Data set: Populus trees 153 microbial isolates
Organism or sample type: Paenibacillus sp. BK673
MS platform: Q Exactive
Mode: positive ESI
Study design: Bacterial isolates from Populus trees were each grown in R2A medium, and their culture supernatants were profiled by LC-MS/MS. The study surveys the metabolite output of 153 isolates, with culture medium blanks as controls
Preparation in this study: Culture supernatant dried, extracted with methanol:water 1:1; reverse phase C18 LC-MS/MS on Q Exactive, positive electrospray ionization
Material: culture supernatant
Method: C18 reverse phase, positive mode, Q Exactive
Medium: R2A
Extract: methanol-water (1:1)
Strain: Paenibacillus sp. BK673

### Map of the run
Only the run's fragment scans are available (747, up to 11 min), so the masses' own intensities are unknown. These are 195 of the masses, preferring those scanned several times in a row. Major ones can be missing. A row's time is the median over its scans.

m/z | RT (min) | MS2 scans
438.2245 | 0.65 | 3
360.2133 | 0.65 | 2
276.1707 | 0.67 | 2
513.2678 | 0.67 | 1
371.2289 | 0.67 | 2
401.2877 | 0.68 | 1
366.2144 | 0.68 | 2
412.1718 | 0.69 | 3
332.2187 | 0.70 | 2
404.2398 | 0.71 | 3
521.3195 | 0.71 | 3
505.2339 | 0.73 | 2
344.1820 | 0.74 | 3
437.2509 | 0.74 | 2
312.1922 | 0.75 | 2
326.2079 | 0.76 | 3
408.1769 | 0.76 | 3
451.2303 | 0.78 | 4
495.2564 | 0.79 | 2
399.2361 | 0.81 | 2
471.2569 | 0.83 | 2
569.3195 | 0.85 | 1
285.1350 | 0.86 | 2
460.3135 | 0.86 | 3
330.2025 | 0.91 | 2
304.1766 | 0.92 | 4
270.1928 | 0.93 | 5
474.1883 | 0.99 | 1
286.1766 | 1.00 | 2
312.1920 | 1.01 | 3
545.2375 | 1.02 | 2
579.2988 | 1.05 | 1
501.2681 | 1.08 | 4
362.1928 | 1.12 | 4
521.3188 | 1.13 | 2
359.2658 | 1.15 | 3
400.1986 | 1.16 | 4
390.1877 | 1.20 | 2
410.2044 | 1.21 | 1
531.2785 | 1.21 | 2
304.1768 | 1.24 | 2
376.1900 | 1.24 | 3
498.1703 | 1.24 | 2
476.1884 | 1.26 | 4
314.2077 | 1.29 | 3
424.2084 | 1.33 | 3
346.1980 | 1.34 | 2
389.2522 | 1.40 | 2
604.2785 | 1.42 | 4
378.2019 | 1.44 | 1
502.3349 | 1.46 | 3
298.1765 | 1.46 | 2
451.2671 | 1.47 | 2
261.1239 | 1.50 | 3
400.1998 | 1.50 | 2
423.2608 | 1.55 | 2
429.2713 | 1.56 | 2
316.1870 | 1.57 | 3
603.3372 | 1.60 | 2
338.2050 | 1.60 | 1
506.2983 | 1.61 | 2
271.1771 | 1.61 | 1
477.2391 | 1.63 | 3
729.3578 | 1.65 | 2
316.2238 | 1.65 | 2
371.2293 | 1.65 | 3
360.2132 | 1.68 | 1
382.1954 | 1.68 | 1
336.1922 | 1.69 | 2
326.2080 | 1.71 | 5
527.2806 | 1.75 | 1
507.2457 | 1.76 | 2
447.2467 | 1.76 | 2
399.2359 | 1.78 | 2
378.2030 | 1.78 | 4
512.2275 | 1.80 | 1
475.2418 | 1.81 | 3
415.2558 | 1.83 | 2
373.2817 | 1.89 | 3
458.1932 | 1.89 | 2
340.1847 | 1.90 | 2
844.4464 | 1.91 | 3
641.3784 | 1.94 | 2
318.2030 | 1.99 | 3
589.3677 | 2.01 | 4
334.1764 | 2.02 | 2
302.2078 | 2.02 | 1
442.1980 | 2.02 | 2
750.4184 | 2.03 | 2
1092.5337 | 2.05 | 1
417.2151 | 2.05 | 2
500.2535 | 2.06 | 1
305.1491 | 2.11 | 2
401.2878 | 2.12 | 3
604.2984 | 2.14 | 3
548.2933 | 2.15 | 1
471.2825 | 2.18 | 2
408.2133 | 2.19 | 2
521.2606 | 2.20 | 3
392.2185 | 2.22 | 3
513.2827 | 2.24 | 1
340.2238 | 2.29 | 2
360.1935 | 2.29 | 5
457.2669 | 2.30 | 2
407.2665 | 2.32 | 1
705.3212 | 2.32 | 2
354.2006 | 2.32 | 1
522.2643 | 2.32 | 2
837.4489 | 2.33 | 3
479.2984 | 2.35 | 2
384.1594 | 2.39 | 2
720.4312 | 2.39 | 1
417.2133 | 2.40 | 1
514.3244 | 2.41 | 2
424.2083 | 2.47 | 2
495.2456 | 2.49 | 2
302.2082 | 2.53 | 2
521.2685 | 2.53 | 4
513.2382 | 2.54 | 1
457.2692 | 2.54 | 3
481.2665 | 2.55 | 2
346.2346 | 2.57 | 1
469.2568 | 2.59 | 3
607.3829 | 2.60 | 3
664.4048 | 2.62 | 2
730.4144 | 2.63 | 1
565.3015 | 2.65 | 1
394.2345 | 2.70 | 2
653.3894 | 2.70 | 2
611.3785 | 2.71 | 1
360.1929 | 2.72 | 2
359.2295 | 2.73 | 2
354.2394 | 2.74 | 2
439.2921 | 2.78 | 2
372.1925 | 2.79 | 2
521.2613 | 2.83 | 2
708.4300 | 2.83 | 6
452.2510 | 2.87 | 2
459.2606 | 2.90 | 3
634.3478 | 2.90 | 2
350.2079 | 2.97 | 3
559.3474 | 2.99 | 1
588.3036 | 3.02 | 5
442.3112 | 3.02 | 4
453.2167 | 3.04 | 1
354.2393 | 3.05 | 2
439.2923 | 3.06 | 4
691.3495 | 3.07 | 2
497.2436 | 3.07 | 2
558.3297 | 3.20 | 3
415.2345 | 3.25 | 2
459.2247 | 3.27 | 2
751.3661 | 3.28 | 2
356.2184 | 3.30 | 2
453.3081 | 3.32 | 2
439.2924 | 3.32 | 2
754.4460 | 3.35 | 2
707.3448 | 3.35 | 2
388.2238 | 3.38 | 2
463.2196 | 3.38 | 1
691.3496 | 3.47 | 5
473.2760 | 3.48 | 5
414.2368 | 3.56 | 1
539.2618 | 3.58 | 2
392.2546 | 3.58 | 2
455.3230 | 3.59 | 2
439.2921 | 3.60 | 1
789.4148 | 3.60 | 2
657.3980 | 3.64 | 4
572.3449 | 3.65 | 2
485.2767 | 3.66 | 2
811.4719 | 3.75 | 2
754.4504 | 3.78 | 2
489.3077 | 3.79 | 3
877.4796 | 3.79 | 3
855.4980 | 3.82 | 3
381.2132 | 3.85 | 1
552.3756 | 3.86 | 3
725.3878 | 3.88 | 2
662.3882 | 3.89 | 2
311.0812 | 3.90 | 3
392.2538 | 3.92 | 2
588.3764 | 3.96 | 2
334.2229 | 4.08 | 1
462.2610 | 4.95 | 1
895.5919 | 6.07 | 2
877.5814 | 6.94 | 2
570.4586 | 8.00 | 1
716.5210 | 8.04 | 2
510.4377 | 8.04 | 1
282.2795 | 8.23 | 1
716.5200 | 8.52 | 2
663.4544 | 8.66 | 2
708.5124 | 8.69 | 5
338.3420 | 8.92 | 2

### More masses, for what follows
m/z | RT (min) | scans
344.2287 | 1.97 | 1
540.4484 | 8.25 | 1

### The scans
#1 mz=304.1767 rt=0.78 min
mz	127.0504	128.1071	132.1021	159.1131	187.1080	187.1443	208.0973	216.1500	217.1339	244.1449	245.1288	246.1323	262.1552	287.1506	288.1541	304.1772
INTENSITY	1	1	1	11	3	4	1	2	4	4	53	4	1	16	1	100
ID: [M+H]+ of C15H21N5O2; probably N=C(N)NCCCC1NC(=O)C(Cc2ccccc2)NC1=O or a near isomer. Class: Carboxylic acids and derivatives.
Peak assignments: 304.1772 precursor; 287.1506 C15H19N4O2+; 245.1288 C14H17N2O2+; 244.1449 C14H18N3O+; 217.1339 C13H17N2O+; 187.1443 C9H19N2O2+; 159.1131 C7H15N2O2+

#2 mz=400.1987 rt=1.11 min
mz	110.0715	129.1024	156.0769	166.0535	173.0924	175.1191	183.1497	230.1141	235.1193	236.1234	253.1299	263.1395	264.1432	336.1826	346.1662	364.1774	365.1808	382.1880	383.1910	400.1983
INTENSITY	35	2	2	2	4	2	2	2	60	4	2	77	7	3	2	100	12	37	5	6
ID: [M+H]+ of C20H25N5O4; a weak lead is NC(Cc1cnc[nH]1)C(=O)N1CCCC1C(=O)NC(Cc1ccccc1)C(=O)O or something close to it.
Peak assignments: 400.1983 precursor; 382.1880 C20H24N5O3+; 364.1774 C20H22N5O2+; 263.1395 C14H19N2O3+; 235.1193 C11H15N4O2+; 110.0715 C5H8N3+

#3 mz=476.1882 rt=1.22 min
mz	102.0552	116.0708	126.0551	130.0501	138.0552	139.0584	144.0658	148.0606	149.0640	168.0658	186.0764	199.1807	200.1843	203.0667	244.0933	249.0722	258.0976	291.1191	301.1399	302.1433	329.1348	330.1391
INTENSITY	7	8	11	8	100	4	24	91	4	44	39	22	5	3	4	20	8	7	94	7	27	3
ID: C19H29N3O11, [M+H]+: (anNAM)-Ae or an isomer (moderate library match). CC(=O)NC1C2OCC(O2)C(O)C1OC(C)C(=O)NC(C)C(=O)NC(CCC(=O)O)C(=O)O.
Peak assignments: 329.1348 C14H21N2O7+; 301.1399 C13H21N2O6+; 258.0976 C11H16NO6+; 186.0764 C8H12NO4+; 168.0658 C8H10NO3+; 148.0606 C5H10NO4+; 144.0658 C6H10NO3+; 138.0552 C7H8NO2+; 130.0501 C5H8NO3+; 126.0551 C6H8NO2+; 116.0708 C5H10NO2+; 102.0552 C4H8NO2+

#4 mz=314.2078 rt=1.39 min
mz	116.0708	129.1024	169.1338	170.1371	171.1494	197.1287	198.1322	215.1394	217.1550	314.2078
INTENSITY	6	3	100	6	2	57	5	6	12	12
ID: [M+H]+ of C15H27N3O4; probably Pro-Val-Val, CC(C)C(NC(=O)C(NC(=O)C1CCCN1)C(C)C)C(=O)O or a near isomer.
Peak assignments: 314.2078 precursor; 217.1550 C10H21N2O3+; 215.1394 C10H19N2O3+; 197.1287 C10H17N2O2+; 169.1338 C9H17N2O+; 116.0708 C5H10NO2+

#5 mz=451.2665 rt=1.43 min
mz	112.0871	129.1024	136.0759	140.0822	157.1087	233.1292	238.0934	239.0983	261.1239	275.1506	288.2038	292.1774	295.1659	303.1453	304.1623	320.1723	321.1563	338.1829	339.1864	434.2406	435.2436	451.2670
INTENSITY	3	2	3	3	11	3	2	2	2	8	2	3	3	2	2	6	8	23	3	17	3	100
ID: [M+H]+ of C21H34N6O5; a weak lead is Arg-Tyr-Ile, CCC(C)C(NC(=O)C(Cc1ccc(O)cc1)NC(=O)C(N)CCCN=C(N)N)C(=O)O or something close to it. Class: Polypeptides.
Peak assignments: 451.2670 precursor; 434.2406 C21H32N5O5+; 338.1829 C15H24N5O4+; 321.1563 C15H21N4O4+; 320.1723 C15H22N5O3+; 304.1623 C11H22N5O5+; 303.1453 C15H19N4O3+; 295.1659 C15H23N2O4+; 292.1774 C14H22N5O2+; 288.2038 C12H26N5O3+; 275.1506 C14H19N4O2+; 261.1239 C14H17N2O3+; 238.0934 C9H12N5O3+; 233.1292 C13H17N2O2+; 157.1087 C6H13N4O+; 140.0822 C6H10N3O+; 136.0759 C8H10NO+; 112.0871 C5H10N3+
Chance of each structure for C21H34N6O5 [M+H]+: 0.05 Arg-Tyr-Ile, CCC(C)C(NC(=O)C(Cc1ccc(O)cc1)NC(=O)C(N)CCCN=C(N)N)C(=O)O; 0.05 Arg-Tyr-Leu, CC(C)CC(NC(=O)C(Cc1ccc(O)cc1)NC(=O)C(N)CCCN=C(N)N)C(=O)O; 0.90 not listed

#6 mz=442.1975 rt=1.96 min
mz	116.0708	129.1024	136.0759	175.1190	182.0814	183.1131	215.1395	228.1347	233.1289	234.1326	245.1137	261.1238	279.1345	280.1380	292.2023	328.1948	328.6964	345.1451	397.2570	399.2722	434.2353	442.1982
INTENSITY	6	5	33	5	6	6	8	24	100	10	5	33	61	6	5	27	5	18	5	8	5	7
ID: [M+H]+ of C23H27N3O6; a weak lead is Pro-Tyr-Tyr, O=C(O)C(Cc1ccc(O)cc1)NC(=O)C(Cc1ccc(O)cc1)NC(=O)C1CCCN1 or something close to it.
Peak assignments: 442.1982 precursor; 345.1451 C18H21N2O5+; 279.1345 C14H19N2O4+; 261.1238 C14H17N2O3+; 245.1137 C10H17N2O5+; 233.1289 C13H17N2O2+; 228.1347 C10H18N3O3+; 215.1395 C10H19N2O3+; 183.1131 C9H15N2O2+; 182.0814 C9H12NO3+; 136.0759 C8H10NO+; 116.0708 C5H10NO2+
Chance of each structure for C23H27N3O6 [M+H]+: 0.38 Pro-Tyr-Tyr, O=C(O)C(Cc1ccc(O)cc1)NC(=O)C(Cc1ccc(O)cc1)NC(=O)C1CCCN1; 0.62 not listed

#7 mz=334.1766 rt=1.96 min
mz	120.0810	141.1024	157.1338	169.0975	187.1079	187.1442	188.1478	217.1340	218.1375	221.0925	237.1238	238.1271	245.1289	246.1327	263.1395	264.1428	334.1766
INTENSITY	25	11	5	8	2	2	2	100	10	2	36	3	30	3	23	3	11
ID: [M+H]+ of C17H23N3O4; a weak lead is Pro-Phe-Ala, CC(NC(=O)C(Cc1ccccc1)NC(=O)C1CCCN1)C(=O)O or something close to it.
Peak assignments: 334.1766 precursor; 263.1395 C14H19N2O3+; 245.1289 C14H17N2O2+; 237.1238 C12H17N2O3+; 217.1340 C13H17N2O+; 169.0975 C8H13N2O2+; 157.1338 C8H17N2O+; 141.1024 C7H13N2O+; 120.0810 C8H10N+
Chance of each structure for C17H23N3O4 [M+H]+: 0.38 Pro-Phe-Ala, CC(NC(=O)C(Cc1ccccc1)NC(=O)C1CCCN1)C(=O)O; 0.62 not listed

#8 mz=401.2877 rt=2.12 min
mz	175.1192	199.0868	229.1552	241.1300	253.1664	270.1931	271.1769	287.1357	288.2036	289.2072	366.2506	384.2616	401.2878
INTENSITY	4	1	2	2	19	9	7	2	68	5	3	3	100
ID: [M+H]+ of C18H36N6O4; probably leucylisoleucylarginine, CCC(C)C(NC(=O)C(N)CC(C)C)C(=O)NC(CCCN=C(N)N)C(=O)O or a near isomer.
Peak assignments: 401.2878 precursor; 384.2616 C18H34N5O4+; 288.2036 C12H26N5O3+; 271.1769 C12H23N4O3+; 270.1931 C12H24N5O2+; 253.1664 C12H21N4O2+; 175.1192 C6H15N4O2+

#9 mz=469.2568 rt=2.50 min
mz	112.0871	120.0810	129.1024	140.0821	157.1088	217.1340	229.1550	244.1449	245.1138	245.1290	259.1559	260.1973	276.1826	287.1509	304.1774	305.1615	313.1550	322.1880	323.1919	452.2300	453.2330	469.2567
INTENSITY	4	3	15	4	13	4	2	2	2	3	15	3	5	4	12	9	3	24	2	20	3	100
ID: [M+H]+ of C24H32N6O4; a weak lead is Arg-Phe-Phe, NC(N)=NCCCC(N)C(=O)NC(Cc1ccccc1)C(=O)NC(Cc1ccccc1)C(=O)O or something close to it. Class: Polypeptides.
Peak assignments: 469.2567 precursor; 452.2300 C24H30N5O4+; 322.1880 C15H24N5O3+; 313.1550 C18H21N2O3+; 305.1615 C15H21N4O3+; 304.1774 C15H22N5O2+; 287.1509 C15H19N4O2+; 276.1826 C14H22N5O+; 260.1973 C12H26N3O3+; 259.1559 C14H19N4O+; 245.1290 C14H17N2O2+; 244.1449 C14H18N3O+; 229.1550 C11H21N2O3+; 217.1340 C13H17N2O+; 157.1088 C6H13N4O+; 140.0821 C6H10N3O+; 120.0810 C8H10N+; 112.0871 C5H10N3+
Chance of each structure for C24H32N6O4 [M+H]+: 0.39 Arg-Phe-Phe, NC(N)=NCCCC(N)C(=O)NC(Cc1ccccc1)C(=O)NC(Cc1ccccc1)C(=O)O; 0.05 Phe-Arg-Phe, NC(N)=NCCCC(NC(=O)C(N)Cc1ccccc1)C(=O)NC(Cc1ccccc1)C(=O)O; 0.56 not listed

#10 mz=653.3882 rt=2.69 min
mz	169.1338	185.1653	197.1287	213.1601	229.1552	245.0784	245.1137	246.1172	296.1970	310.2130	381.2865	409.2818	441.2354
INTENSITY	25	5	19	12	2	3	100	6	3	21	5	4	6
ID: [M+H]+ of C31H52N6O9; a weak lead is CC(C)CC(NC(=O)C(N)C(C)C)C(=O)N1CCCC1C(=O)NC(C(=O)N1CCCC1C(=O)NC(CCC(=O)O)C(=O)O)C(C)C or something close to it.
Peak assignments: 441.2354 C20H33N4O7+; 409.2818 C21H37N4O4+; 310.2130 C16H28N3O3+; 245.1137 C10H17N2O5+; 213.1601 C11H21N2O2+; 197.1287 C10H17N2O2+; 185.1653 C10H21N2O+; 169.1338 C9H17N2O+

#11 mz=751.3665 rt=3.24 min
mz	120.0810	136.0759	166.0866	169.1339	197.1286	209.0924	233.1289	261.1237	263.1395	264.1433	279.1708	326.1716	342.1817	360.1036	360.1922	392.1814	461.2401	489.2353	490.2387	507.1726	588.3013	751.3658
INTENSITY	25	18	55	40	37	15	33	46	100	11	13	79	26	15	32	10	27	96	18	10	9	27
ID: [M+H]+ of C38H50N6O10; probably CC(C)C(NC(=O)C1CCCN1C(=O)C(N)Cc1ccc(O)cc1)C(=O)NC(CCC(=O)O)C(=O)N1CCCC1C(=O)NC(Cc1ccccc1)C(=O)O or a near isomer. Class: Carboxylic acids and derivatives.
Peak assignments: 751.3658 precursor; 588.3013 C29H42N5O8+; 507.1726 C22H27N4O10+; 489.2353 C24H33N4O7+; 392.1814 C19H26N3O6+; 360.1922 C19H26N3O4+; 342.1817 C19H24N3O3+; 326.1716 C15H24N3O5+; 279.1708 C15H23N2O3+; 263.1395 C14H19N2O3+; 261.1237 C14H17N2O3+; 233.1289 C13H17N2O2+; 209.0924 C10H13N2O3+; 197.1286 C10H17N2O2+; 169.1339 C9H17N2O+; 166.0866 C9H12NO2+; 136.0759 C8H10NO+; 120.0810 C8H10N+

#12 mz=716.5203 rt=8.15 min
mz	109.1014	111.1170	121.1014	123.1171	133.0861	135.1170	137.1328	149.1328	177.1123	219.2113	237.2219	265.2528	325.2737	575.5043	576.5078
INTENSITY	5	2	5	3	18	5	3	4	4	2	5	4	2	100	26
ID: phosphatidylethanolamine; PE 34:2; C39H74NO8P; [M+H]+. Sum composition; the individual chains are not resolved.
Peak assignments: 575.5043 C37H67O4+; 237.2219 C16H29O+; 149.1328 C11H17+; 135.1170 C10H15+; 121.1014 C9H13+; 109.1014 C8H13+

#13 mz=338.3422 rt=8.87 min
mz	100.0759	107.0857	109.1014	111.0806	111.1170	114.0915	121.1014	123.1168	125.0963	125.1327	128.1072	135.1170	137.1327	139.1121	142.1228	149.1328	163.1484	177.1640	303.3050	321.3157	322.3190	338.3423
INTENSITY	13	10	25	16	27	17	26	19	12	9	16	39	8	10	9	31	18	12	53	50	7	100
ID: [M+H]+ of FA 22:1 amide, C22H43NO; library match, given at the level the spectrum supports. Double-bond position and branching are not determined.
Peak assignments: 338.3423 precursor; 321.3157 C22H41O+; 303.3050 C22H39+; 177.1640 C13H21+; 163.1484 C12H19+; 149.1328 C11H17+; 142.1228 C8H16NO+; 139.1121 C9H15O+; 137.1327 C10H17+; 135.1170 C10H15+; 128.1072 C7H14NO+; 125.1327 C9H17+; 123.1168 C9H15+; 121.1014 C9H13+; 114.0915 C6H12NO+; 111.1170 C8H15+; 109.1014 C8H13+

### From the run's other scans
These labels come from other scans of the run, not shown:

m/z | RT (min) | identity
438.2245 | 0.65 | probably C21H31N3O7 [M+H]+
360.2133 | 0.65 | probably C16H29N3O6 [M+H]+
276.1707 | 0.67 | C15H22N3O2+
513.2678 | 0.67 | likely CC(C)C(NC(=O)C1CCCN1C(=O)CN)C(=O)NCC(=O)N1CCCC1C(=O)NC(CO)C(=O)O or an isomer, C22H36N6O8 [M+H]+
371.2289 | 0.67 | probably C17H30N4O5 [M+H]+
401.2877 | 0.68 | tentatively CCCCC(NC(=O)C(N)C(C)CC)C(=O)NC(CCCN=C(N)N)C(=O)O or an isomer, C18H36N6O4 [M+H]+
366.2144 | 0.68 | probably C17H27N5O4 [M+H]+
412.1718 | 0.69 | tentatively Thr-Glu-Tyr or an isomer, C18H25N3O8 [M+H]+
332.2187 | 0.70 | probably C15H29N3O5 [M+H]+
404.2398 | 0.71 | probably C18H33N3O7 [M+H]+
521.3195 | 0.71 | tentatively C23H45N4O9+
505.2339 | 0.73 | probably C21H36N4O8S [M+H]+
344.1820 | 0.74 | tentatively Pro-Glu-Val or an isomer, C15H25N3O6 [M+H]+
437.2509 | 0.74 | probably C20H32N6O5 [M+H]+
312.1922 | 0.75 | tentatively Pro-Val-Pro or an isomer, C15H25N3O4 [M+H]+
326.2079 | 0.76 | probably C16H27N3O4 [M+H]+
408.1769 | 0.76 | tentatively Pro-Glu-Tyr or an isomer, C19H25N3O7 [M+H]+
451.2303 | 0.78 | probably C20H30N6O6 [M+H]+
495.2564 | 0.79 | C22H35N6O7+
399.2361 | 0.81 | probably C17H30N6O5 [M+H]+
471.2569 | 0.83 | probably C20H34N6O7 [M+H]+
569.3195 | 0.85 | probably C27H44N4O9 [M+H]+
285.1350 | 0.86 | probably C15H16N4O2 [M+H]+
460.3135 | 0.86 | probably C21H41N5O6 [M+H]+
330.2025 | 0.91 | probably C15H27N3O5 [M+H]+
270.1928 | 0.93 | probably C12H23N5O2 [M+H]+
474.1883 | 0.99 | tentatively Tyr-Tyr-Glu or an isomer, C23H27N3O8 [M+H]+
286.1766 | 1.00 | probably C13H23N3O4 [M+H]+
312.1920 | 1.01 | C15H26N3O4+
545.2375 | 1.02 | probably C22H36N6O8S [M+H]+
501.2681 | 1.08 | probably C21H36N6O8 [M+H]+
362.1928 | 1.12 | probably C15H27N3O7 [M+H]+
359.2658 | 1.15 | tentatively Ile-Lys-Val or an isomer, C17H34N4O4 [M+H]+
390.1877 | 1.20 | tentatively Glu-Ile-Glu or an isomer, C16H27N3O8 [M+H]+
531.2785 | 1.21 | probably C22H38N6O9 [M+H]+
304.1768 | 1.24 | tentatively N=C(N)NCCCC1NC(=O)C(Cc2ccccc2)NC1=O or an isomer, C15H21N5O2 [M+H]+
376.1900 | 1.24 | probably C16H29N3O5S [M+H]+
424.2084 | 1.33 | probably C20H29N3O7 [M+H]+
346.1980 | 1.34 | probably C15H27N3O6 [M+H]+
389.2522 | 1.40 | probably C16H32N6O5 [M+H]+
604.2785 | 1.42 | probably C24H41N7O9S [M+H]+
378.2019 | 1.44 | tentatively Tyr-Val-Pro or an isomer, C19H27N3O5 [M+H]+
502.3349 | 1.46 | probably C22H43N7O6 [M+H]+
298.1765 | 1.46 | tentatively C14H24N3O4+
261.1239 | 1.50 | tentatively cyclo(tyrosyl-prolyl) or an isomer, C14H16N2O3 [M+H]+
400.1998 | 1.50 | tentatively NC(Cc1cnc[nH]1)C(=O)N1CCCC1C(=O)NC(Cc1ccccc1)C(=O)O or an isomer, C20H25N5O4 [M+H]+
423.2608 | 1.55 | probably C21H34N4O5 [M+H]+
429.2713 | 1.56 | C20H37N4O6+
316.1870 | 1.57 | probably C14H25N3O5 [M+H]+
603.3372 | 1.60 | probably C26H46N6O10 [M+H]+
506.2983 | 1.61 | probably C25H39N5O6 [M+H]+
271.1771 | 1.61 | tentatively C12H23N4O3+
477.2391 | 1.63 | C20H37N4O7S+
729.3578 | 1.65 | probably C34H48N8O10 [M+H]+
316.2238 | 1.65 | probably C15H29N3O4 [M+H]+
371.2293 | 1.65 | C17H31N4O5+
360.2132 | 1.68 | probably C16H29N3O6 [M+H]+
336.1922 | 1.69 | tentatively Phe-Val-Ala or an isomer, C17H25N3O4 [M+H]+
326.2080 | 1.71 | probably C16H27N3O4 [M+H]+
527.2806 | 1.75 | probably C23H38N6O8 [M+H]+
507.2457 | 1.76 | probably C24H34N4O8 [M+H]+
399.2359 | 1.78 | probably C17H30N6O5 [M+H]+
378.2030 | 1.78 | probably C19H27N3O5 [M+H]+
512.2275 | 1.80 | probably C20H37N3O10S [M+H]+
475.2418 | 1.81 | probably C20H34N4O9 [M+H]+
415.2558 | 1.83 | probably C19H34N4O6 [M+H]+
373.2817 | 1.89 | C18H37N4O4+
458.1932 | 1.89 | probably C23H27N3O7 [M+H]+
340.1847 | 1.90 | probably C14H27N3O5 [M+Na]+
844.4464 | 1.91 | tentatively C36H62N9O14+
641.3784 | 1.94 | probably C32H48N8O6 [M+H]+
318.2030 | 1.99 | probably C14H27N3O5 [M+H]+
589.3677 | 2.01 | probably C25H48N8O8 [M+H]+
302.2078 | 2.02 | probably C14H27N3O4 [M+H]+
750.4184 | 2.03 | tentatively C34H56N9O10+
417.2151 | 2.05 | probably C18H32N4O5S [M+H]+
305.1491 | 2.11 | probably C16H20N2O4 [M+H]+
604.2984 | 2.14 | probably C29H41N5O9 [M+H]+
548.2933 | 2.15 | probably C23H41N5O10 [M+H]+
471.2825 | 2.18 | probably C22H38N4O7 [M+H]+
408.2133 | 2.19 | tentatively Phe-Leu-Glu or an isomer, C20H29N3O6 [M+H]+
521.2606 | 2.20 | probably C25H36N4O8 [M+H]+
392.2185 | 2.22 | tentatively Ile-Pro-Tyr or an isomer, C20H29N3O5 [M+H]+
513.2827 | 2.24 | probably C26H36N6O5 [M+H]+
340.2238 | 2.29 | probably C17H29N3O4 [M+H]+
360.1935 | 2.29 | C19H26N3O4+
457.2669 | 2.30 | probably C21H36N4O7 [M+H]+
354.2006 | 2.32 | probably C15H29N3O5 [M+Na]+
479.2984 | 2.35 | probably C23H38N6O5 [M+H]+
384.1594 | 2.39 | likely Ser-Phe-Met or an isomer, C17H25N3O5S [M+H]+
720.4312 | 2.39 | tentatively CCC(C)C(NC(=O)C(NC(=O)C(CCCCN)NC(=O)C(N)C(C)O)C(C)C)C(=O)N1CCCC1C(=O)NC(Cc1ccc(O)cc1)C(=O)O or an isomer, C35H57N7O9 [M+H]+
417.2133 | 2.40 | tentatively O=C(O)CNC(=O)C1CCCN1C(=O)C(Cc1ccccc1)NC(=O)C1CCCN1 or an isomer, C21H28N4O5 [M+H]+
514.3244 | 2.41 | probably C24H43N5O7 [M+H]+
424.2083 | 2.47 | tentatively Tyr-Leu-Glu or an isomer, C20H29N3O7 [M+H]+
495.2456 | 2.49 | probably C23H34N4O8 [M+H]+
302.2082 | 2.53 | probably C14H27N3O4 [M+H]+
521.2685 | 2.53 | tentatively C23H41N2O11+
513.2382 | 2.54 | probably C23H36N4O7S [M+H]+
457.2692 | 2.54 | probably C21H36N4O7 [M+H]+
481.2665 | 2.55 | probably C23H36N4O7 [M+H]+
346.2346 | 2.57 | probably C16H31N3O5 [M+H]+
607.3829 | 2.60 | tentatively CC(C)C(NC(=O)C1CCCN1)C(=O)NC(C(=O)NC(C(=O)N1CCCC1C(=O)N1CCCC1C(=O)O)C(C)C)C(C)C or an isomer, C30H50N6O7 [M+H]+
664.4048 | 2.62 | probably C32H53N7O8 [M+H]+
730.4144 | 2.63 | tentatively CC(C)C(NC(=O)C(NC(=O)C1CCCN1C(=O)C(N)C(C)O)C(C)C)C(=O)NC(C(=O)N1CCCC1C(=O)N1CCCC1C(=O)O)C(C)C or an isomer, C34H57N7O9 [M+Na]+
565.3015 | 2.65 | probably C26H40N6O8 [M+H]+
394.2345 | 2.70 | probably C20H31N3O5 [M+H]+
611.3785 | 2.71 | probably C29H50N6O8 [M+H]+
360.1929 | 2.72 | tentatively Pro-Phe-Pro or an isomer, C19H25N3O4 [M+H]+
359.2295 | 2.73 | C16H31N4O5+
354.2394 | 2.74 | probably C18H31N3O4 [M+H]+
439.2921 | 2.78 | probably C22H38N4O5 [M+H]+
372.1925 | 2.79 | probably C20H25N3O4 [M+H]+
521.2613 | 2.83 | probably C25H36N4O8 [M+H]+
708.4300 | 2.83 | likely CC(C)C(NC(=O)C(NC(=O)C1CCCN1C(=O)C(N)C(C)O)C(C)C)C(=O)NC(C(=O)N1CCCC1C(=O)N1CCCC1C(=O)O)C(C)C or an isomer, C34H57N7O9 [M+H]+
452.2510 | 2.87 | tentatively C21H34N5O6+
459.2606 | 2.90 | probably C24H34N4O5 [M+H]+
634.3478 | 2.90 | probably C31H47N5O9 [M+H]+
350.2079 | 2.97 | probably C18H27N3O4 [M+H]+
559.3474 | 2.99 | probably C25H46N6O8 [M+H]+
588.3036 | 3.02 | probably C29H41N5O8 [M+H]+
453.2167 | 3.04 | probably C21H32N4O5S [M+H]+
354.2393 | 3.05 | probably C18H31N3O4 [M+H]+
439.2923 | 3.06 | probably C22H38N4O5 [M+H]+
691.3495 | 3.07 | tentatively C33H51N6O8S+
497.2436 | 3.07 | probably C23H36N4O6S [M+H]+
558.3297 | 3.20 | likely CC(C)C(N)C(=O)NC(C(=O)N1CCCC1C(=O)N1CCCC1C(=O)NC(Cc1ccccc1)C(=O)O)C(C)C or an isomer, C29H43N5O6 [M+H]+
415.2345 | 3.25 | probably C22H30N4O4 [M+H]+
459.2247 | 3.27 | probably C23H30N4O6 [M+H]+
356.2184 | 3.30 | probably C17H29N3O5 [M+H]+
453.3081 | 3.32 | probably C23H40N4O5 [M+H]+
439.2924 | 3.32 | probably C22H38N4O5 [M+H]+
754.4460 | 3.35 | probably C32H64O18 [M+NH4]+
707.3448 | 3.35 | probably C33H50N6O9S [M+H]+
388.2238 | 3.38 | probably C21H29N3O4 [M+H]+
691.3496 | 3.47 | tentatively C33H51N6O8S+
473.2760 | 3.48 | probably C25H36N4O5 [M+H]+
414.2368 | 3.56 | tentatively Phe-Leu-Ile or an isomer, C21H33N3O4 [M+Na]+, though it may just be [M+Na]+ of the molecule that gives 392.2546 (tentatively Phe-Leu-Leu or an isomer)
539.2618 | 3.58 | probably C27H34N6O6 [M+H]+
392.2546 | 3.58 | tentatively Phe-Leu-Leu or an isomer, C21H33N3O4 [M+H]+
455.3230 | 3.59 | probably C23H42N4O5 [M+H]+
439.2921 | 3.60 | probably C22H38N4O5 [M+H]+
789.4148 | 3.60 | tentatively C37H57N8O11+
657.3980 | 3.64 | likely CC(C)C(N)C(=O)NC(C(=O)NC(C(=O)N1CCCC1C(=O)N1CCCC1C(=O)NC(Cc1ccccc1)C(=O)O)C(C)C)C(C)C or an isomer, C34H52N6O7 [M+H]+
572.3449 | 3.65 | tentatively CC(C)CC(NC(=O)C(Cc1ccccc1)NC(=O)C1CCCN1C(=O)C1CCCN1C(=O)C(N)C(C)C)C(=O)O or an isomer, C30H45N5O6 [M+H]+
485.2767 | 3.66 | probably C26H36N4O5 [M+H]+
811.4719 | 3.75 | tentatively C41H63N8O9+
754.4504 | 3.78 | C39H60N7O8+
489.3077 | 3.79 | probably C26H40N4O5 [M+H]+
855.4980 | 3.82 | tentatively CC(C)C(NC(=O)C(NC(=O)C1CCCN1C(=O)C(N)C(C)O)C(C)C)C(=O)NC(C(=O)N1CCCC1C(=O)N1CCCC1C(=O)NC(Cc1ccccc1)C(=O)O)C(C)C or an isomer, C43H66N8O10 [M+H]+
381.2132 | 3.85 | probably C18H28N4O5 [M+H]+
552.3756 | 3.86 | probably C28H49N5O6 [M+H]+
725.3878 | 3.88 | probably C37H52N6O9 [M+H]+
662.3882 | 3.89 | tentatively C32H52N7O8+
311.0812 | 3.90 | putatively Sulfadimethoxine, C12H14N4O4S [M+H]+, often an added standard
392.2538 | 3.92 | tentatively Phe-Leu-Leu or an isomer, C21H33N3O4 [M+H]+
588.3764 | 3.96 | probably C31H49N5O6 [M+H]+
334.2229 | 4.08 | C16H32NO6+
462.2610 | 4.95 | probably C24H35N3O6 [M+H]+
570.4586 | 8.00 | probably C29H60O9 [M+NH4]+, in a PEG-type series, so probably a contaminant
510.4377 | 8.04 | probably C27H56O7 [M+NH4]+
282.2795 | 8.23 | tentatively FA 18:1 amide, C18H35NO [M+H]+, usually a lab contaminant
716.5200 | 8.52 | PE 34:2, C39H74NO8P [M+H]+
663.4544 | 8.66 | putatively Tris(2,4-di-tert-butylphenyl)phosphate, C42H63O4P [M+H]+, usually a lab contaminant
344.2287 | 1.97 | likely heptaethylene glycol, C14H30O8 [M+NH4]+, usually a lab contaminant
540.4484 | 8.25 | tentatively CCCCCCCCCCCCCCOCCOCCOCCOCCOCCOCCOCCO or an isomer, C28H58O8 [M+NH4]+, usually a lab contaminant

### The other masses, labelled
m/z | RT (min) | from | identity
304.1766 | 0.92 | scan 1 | likely N=C(N)NCCCC1NC(=O)C(Cc2ccccc2)NC1=O or an isomer, C15H21N5O2 [M+H]+
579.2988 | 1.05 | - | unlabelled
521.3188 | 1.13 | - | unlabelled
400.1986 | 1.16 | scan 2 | tentatively NC(Cc1cnc[nH]1)C(=O)N1CCCC1C(=O)NC(Cc1ccccc1)C(=O)O or an isomer, C20H25N5O4 [M+H]+
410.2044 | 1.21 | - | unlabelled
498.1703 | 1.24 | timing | probably [M+Na]+ of the molecule that gives 476.1884 (tentatively (anNAM)-Ae or an isomer)
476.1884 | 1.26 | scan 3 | tentatively (anNAM)-Ae or an isomer, C19H29N3O11 [M+H]+
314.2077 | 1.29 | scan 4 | likely Pro-Val-Val or an isomer, C15H27N3O4 [M+H]+
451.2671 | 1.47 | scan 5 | tentatively Arg-Tyr-Ile or an isomer, C21H34N6O5 [M+H]+
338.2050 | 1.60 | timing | probably [M+Na]+ of the molecule that gives 316.2238 (C15H29N3O4)
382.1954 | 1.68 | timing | probably [M+Na]+ of the molecule that gives 360.2132 (C16H29N3O6)
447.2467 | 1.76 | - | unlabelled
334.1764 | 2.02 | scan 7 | tentatively Pro-Phe-Ala or an isomer, C17H23N3O4 [M+H]+
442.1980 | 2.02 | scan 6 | tentatively Pro-Tyr-Tyr or an isomer, C23H27N3O6 [M+H]+
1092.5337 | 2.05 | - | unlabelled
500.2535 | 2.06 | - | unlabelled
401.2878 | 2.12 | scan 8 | likely leucylisoleucylarginine or an isomer, C18H36N6O4 [M+H]+
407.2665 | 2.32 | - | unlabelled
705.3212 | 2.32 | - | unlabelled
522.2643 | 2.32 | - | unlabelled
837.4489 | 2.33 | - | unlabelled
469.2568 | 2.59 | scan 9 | tentatively Arg-Phe-Phe or an isomer, C24H32N6O4 [M+H]+
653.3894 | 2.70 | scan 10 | tentatively CC(C)CC(NC(=O)C(N)C(C)C)C(=O)N1CCCC1C(=O)NC(C(=O)N1CCCC1C(=O)NC(CCC(=O)O)C(=O)O)C(C)C or an isomer, C31H52N6O9 [M+H]+
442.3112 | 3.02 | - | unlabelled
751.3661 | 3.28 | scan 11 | likely CC(C)C(NC(=O)C1CCCN1C(=O)C(N)Cc1ccc(O)cc1)C(=O)NC(CCC(=O)O)C(=O)N1CCCC1C(=O)NC(Cc1ccccc1)C(=O)O or an isomer, C38H50N6O10 [M+H]+
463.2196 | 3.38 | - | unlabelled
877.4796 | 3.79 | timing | probably [M+Na]+ of the molecule that gives 855.4980 (C43H66N8O10)
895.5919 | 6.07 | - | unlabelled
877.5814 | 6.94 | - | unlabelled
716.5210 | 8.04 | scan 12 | PE 34:2, C39H74NO8P [M+H]+
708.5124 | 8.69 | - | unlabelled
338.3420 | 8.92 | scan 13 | putatively FA 22:1 amide, C22H43NO [M+H]+, usually a lab contaminant

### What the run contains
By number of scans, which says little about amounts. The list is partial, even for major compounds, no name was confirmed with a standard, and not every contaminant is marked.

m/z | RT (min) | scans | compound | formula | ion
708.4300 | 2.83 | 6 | likely CC(C)C(NC(=O)C(NC(=O)C1CCCN1C(=O)C(N)C(C)O)C(C)C)C(=O)NC(C(=O)N1CCCC1C(=O)N1CCCC1C(=O)O)C(C)C or an isomer | C34H57N7O9 | [M+H]+
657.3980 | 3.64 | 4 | likely CC(C)C(N)C(=O)NC(C(=O)NC(C(=O)N1CCCC1C(=O)N1CCCC1C(=O)NC(Cc1ccccc1)C(=O)O)C(C)C)C(C)C or an isomer | C34H52N6O7 | [M+H]+
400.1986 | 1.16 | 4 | tentatively NC(Cc1cnc[nH]1)C(=O)N1CCCC1C(=O)NC(Cc1ccccc1)C(=O)O or an isomer | C20H25N5O4 | [M+H]+
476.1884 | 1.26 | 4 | tentatively (anNAM)-Ae or an isomer | C19H29N3O11 | [M+H]+
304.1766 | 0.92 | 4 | likely N=C(N)NCCCC1NC(=O)C(Cc2ccccc2)NC1=O or an isomer | C15H21N5O2 | [M+H]+
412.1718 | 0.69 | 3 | tentatively Thr-Glu-Tyr or an isomer | C18H25N3O8 | [M+H]+
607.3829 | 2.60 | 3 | tentatively CC(C)C(NC(=O)C1CCCN1)C(=O)NC(C(=O)NC(C(=O)N1CCCC1C(=O)N1CCCC1C(=O)O)C(C)C)C(C)C or an isomer | C30H50N6O7 | [M+H]+
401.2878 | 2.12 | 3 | likely leucylisoleucylarginine or an isomer | C18H36N6O4 | [M+H]+
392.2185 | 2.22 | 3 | tentatively Ile-Pro-Tyr or an isomer | C20H29N3O5 | [M+H]+
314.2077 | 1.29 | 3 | likely Pro-Val-Val or an isomer | C15H27N3O4 | [M+H]+
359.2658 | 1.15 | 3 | tentatively Ile-Lys-Val or an isomer | C17H34N4O4 | [M+H]+
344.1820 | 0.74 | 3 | tentatively Pro-Glu-Val or an isomer | C15H25N3O6 | [M+H]+
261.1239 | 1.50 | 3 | tentatively cyclo(tyrosyl-prolyl) or an isomer | C14H16N2O3 | [M+H]+
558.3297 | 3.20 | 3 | likely CC(C)C(N)C(=O)NC(C(=O)N1CCCC1C(=O)N1CCCC1C(=O)NC(Cc1ccccc1)C(=O)O)C(C)C or an isomer | C29H43N5O6 | [M+H]+
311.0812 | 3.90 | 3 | putatively Sulfadimethoxine, often an added standard | C12H14N4O4S | [M+H]+
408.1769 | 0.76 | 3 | tentatively Pro-Glu-Tyr or an isomer | C19H25N3O7 | [M+H]+
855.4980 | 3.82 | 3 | tentatively CC(C)C(NC(=O)C(NC(=O)C1CCCN1C(=O)C(N)C(C)O)C(C)C)C(=O)NC(C(=O)N1CCCC1C(=O)N1CCCC1C(=O)NC(Cc1ccccc1)C(=O)O)C(C)C or an isomer | C43H66N8O10 | [M+H]+
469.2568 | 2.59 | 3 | tentatively Arg-Phe-Phe or an isomer | C24H32N6O4 | [M+H]+
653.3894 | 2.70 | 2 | tentatively CC(C)CC(NC(=O)C(N)C(C)C)C(=O)N1CCCC1C(=O)NC(C(=O)N1CCCC1C(=O)NC(CCC(=O)O)C(=O)O)C(C)C or an isomer | C31H52N6O9 | [M+H]+
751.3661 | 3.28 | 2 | likely CC(C)C(NC(=O)C1CCCN1C(=O)C(N)Cc1ccc(O)cc1)C(=O)NC(CCC(=O)O)C(=O)N1CCCC1C(=O)NC(Cc1ccccc1)C(=O)O or an isomer | C38H50N6O10 | [M+H]+
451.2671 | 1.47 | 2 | tentatively Arg-Tyr-Ile or an isomer | C21H34N6O5 | [M+H]+
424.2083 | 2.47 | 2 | tentatively Tyr-Leu-Glu or an isomer | C20H29N3O7 | [M+H]+
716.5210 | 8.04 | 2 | PE 34:2 | C39H74NO8P | [M+H]+
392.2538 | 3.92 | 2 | tentatively Phe-Leu-Leu or an isomer | C21H33N3O4 | [M+H]+
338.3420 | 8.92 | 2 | putatively FA 22:1 amide, usually a lab contaminant | C22H43NO | [M+H]+
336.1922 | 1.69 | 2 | tentatively Phe-Val-Ala or an isomer | C17H25N3O4 | [M+H]+
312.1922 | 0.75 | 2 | tentatively Pro-Val-Pro or an isomer | C15H25N3O4 | [M+H]+
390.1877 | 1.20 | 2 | tentatively Glu-Ile-Glu or an isomer | C16H27N3O8 | [M+H]+
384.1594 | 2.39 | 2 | likely Ser-Phe-Met or an isomer | C17H25N3O5S | [M+H]+
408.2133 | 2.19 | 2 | tentatively Phe-Leu-Glu or an isomer | C20H29N3O6 | [M+H]+
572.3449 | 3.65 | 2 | tentatively CC(C)CC(NC(=O)C(Cc1ccccc1)NC(=O)C1CCCN1C(=O)C1CCCN1C(=O)C(N)C(C)C)C(=O)O or an isomer | C30H45N5O6 | [M+H]+
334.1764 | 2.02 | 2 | tentatively Pro-Phe-Ala or an isomer | C17H23N3O4 | [M+H]+
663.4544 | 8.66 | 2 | putatively Tris(2,4-di-tert-butylphenyl)phosphate, usually a lab contaminant | C42H63O4P | [M+H]+
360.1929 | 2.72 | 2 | tentatively Pro-Phe-Pro or an isomer | C19H25N3O4 | [M+H]+
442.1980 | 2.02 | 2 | tentatively Pro-Tyr-Tyr or an isomer | C23H27N3O6 | [M+H]+
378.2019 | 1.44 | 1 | tentatively Tyr-Val-Pro or an isomer | C19H27N3O5 | [M+H]+
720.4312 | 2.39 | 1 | tentatively CCC(C)C(NC(=O)C(NC(=O)C(CCCCN)NC(=O)C(N)C(C)O)C(C)C)C(=O)N1CCCC1C(=O)NC(Cc1ccc(O)cc1)C(=O)O or an isomer | C35H57N7O9 | [M+H]+
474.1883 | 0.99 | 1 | tentatively Tyr-Tyr-Glu or an isomer | C23H27N3O8 | [M+H]+
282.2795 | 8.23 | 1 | tentatively FA 18:1 amide, usually a lab contaminant | C18H35NO | [M+H]+
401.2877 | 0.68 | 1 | tentatively CCCCC(NC(=O)C(N)C(C)CC)C(=O)NC(CCCN=C(N)N)C(=O)O or an isomer | C18H36N6O4 | [M+H]+
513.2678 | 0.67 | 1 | likely CC(C)C(NC(=O)C1CCCN1C(=O)CN)C(=O)NCC(=O)N1CCCC1C(=O)NC(CO)C(=O)O or an isomer | C22H36N6O8 | [M+H]+
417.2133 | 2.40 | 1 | tentatively O=C(O)CNC(=O)C1CCCN1C(=O)C(Cc1ccccc1)NC(=O)C1CCCN1 or an isomer | C21H28N4O5 | [M+H]+
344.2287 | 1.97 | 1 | likely heptaethylene glycol, usually a lab contaminant | C14H30O8 | [M+NH4]+
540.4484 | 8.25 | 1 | tentatively CCCCCCCCCCCCCCOCCOCCOCCOCCOCCOCCOCCO or an isomer, usually a lab contaminant | C28H58O8 | [M+NH4]+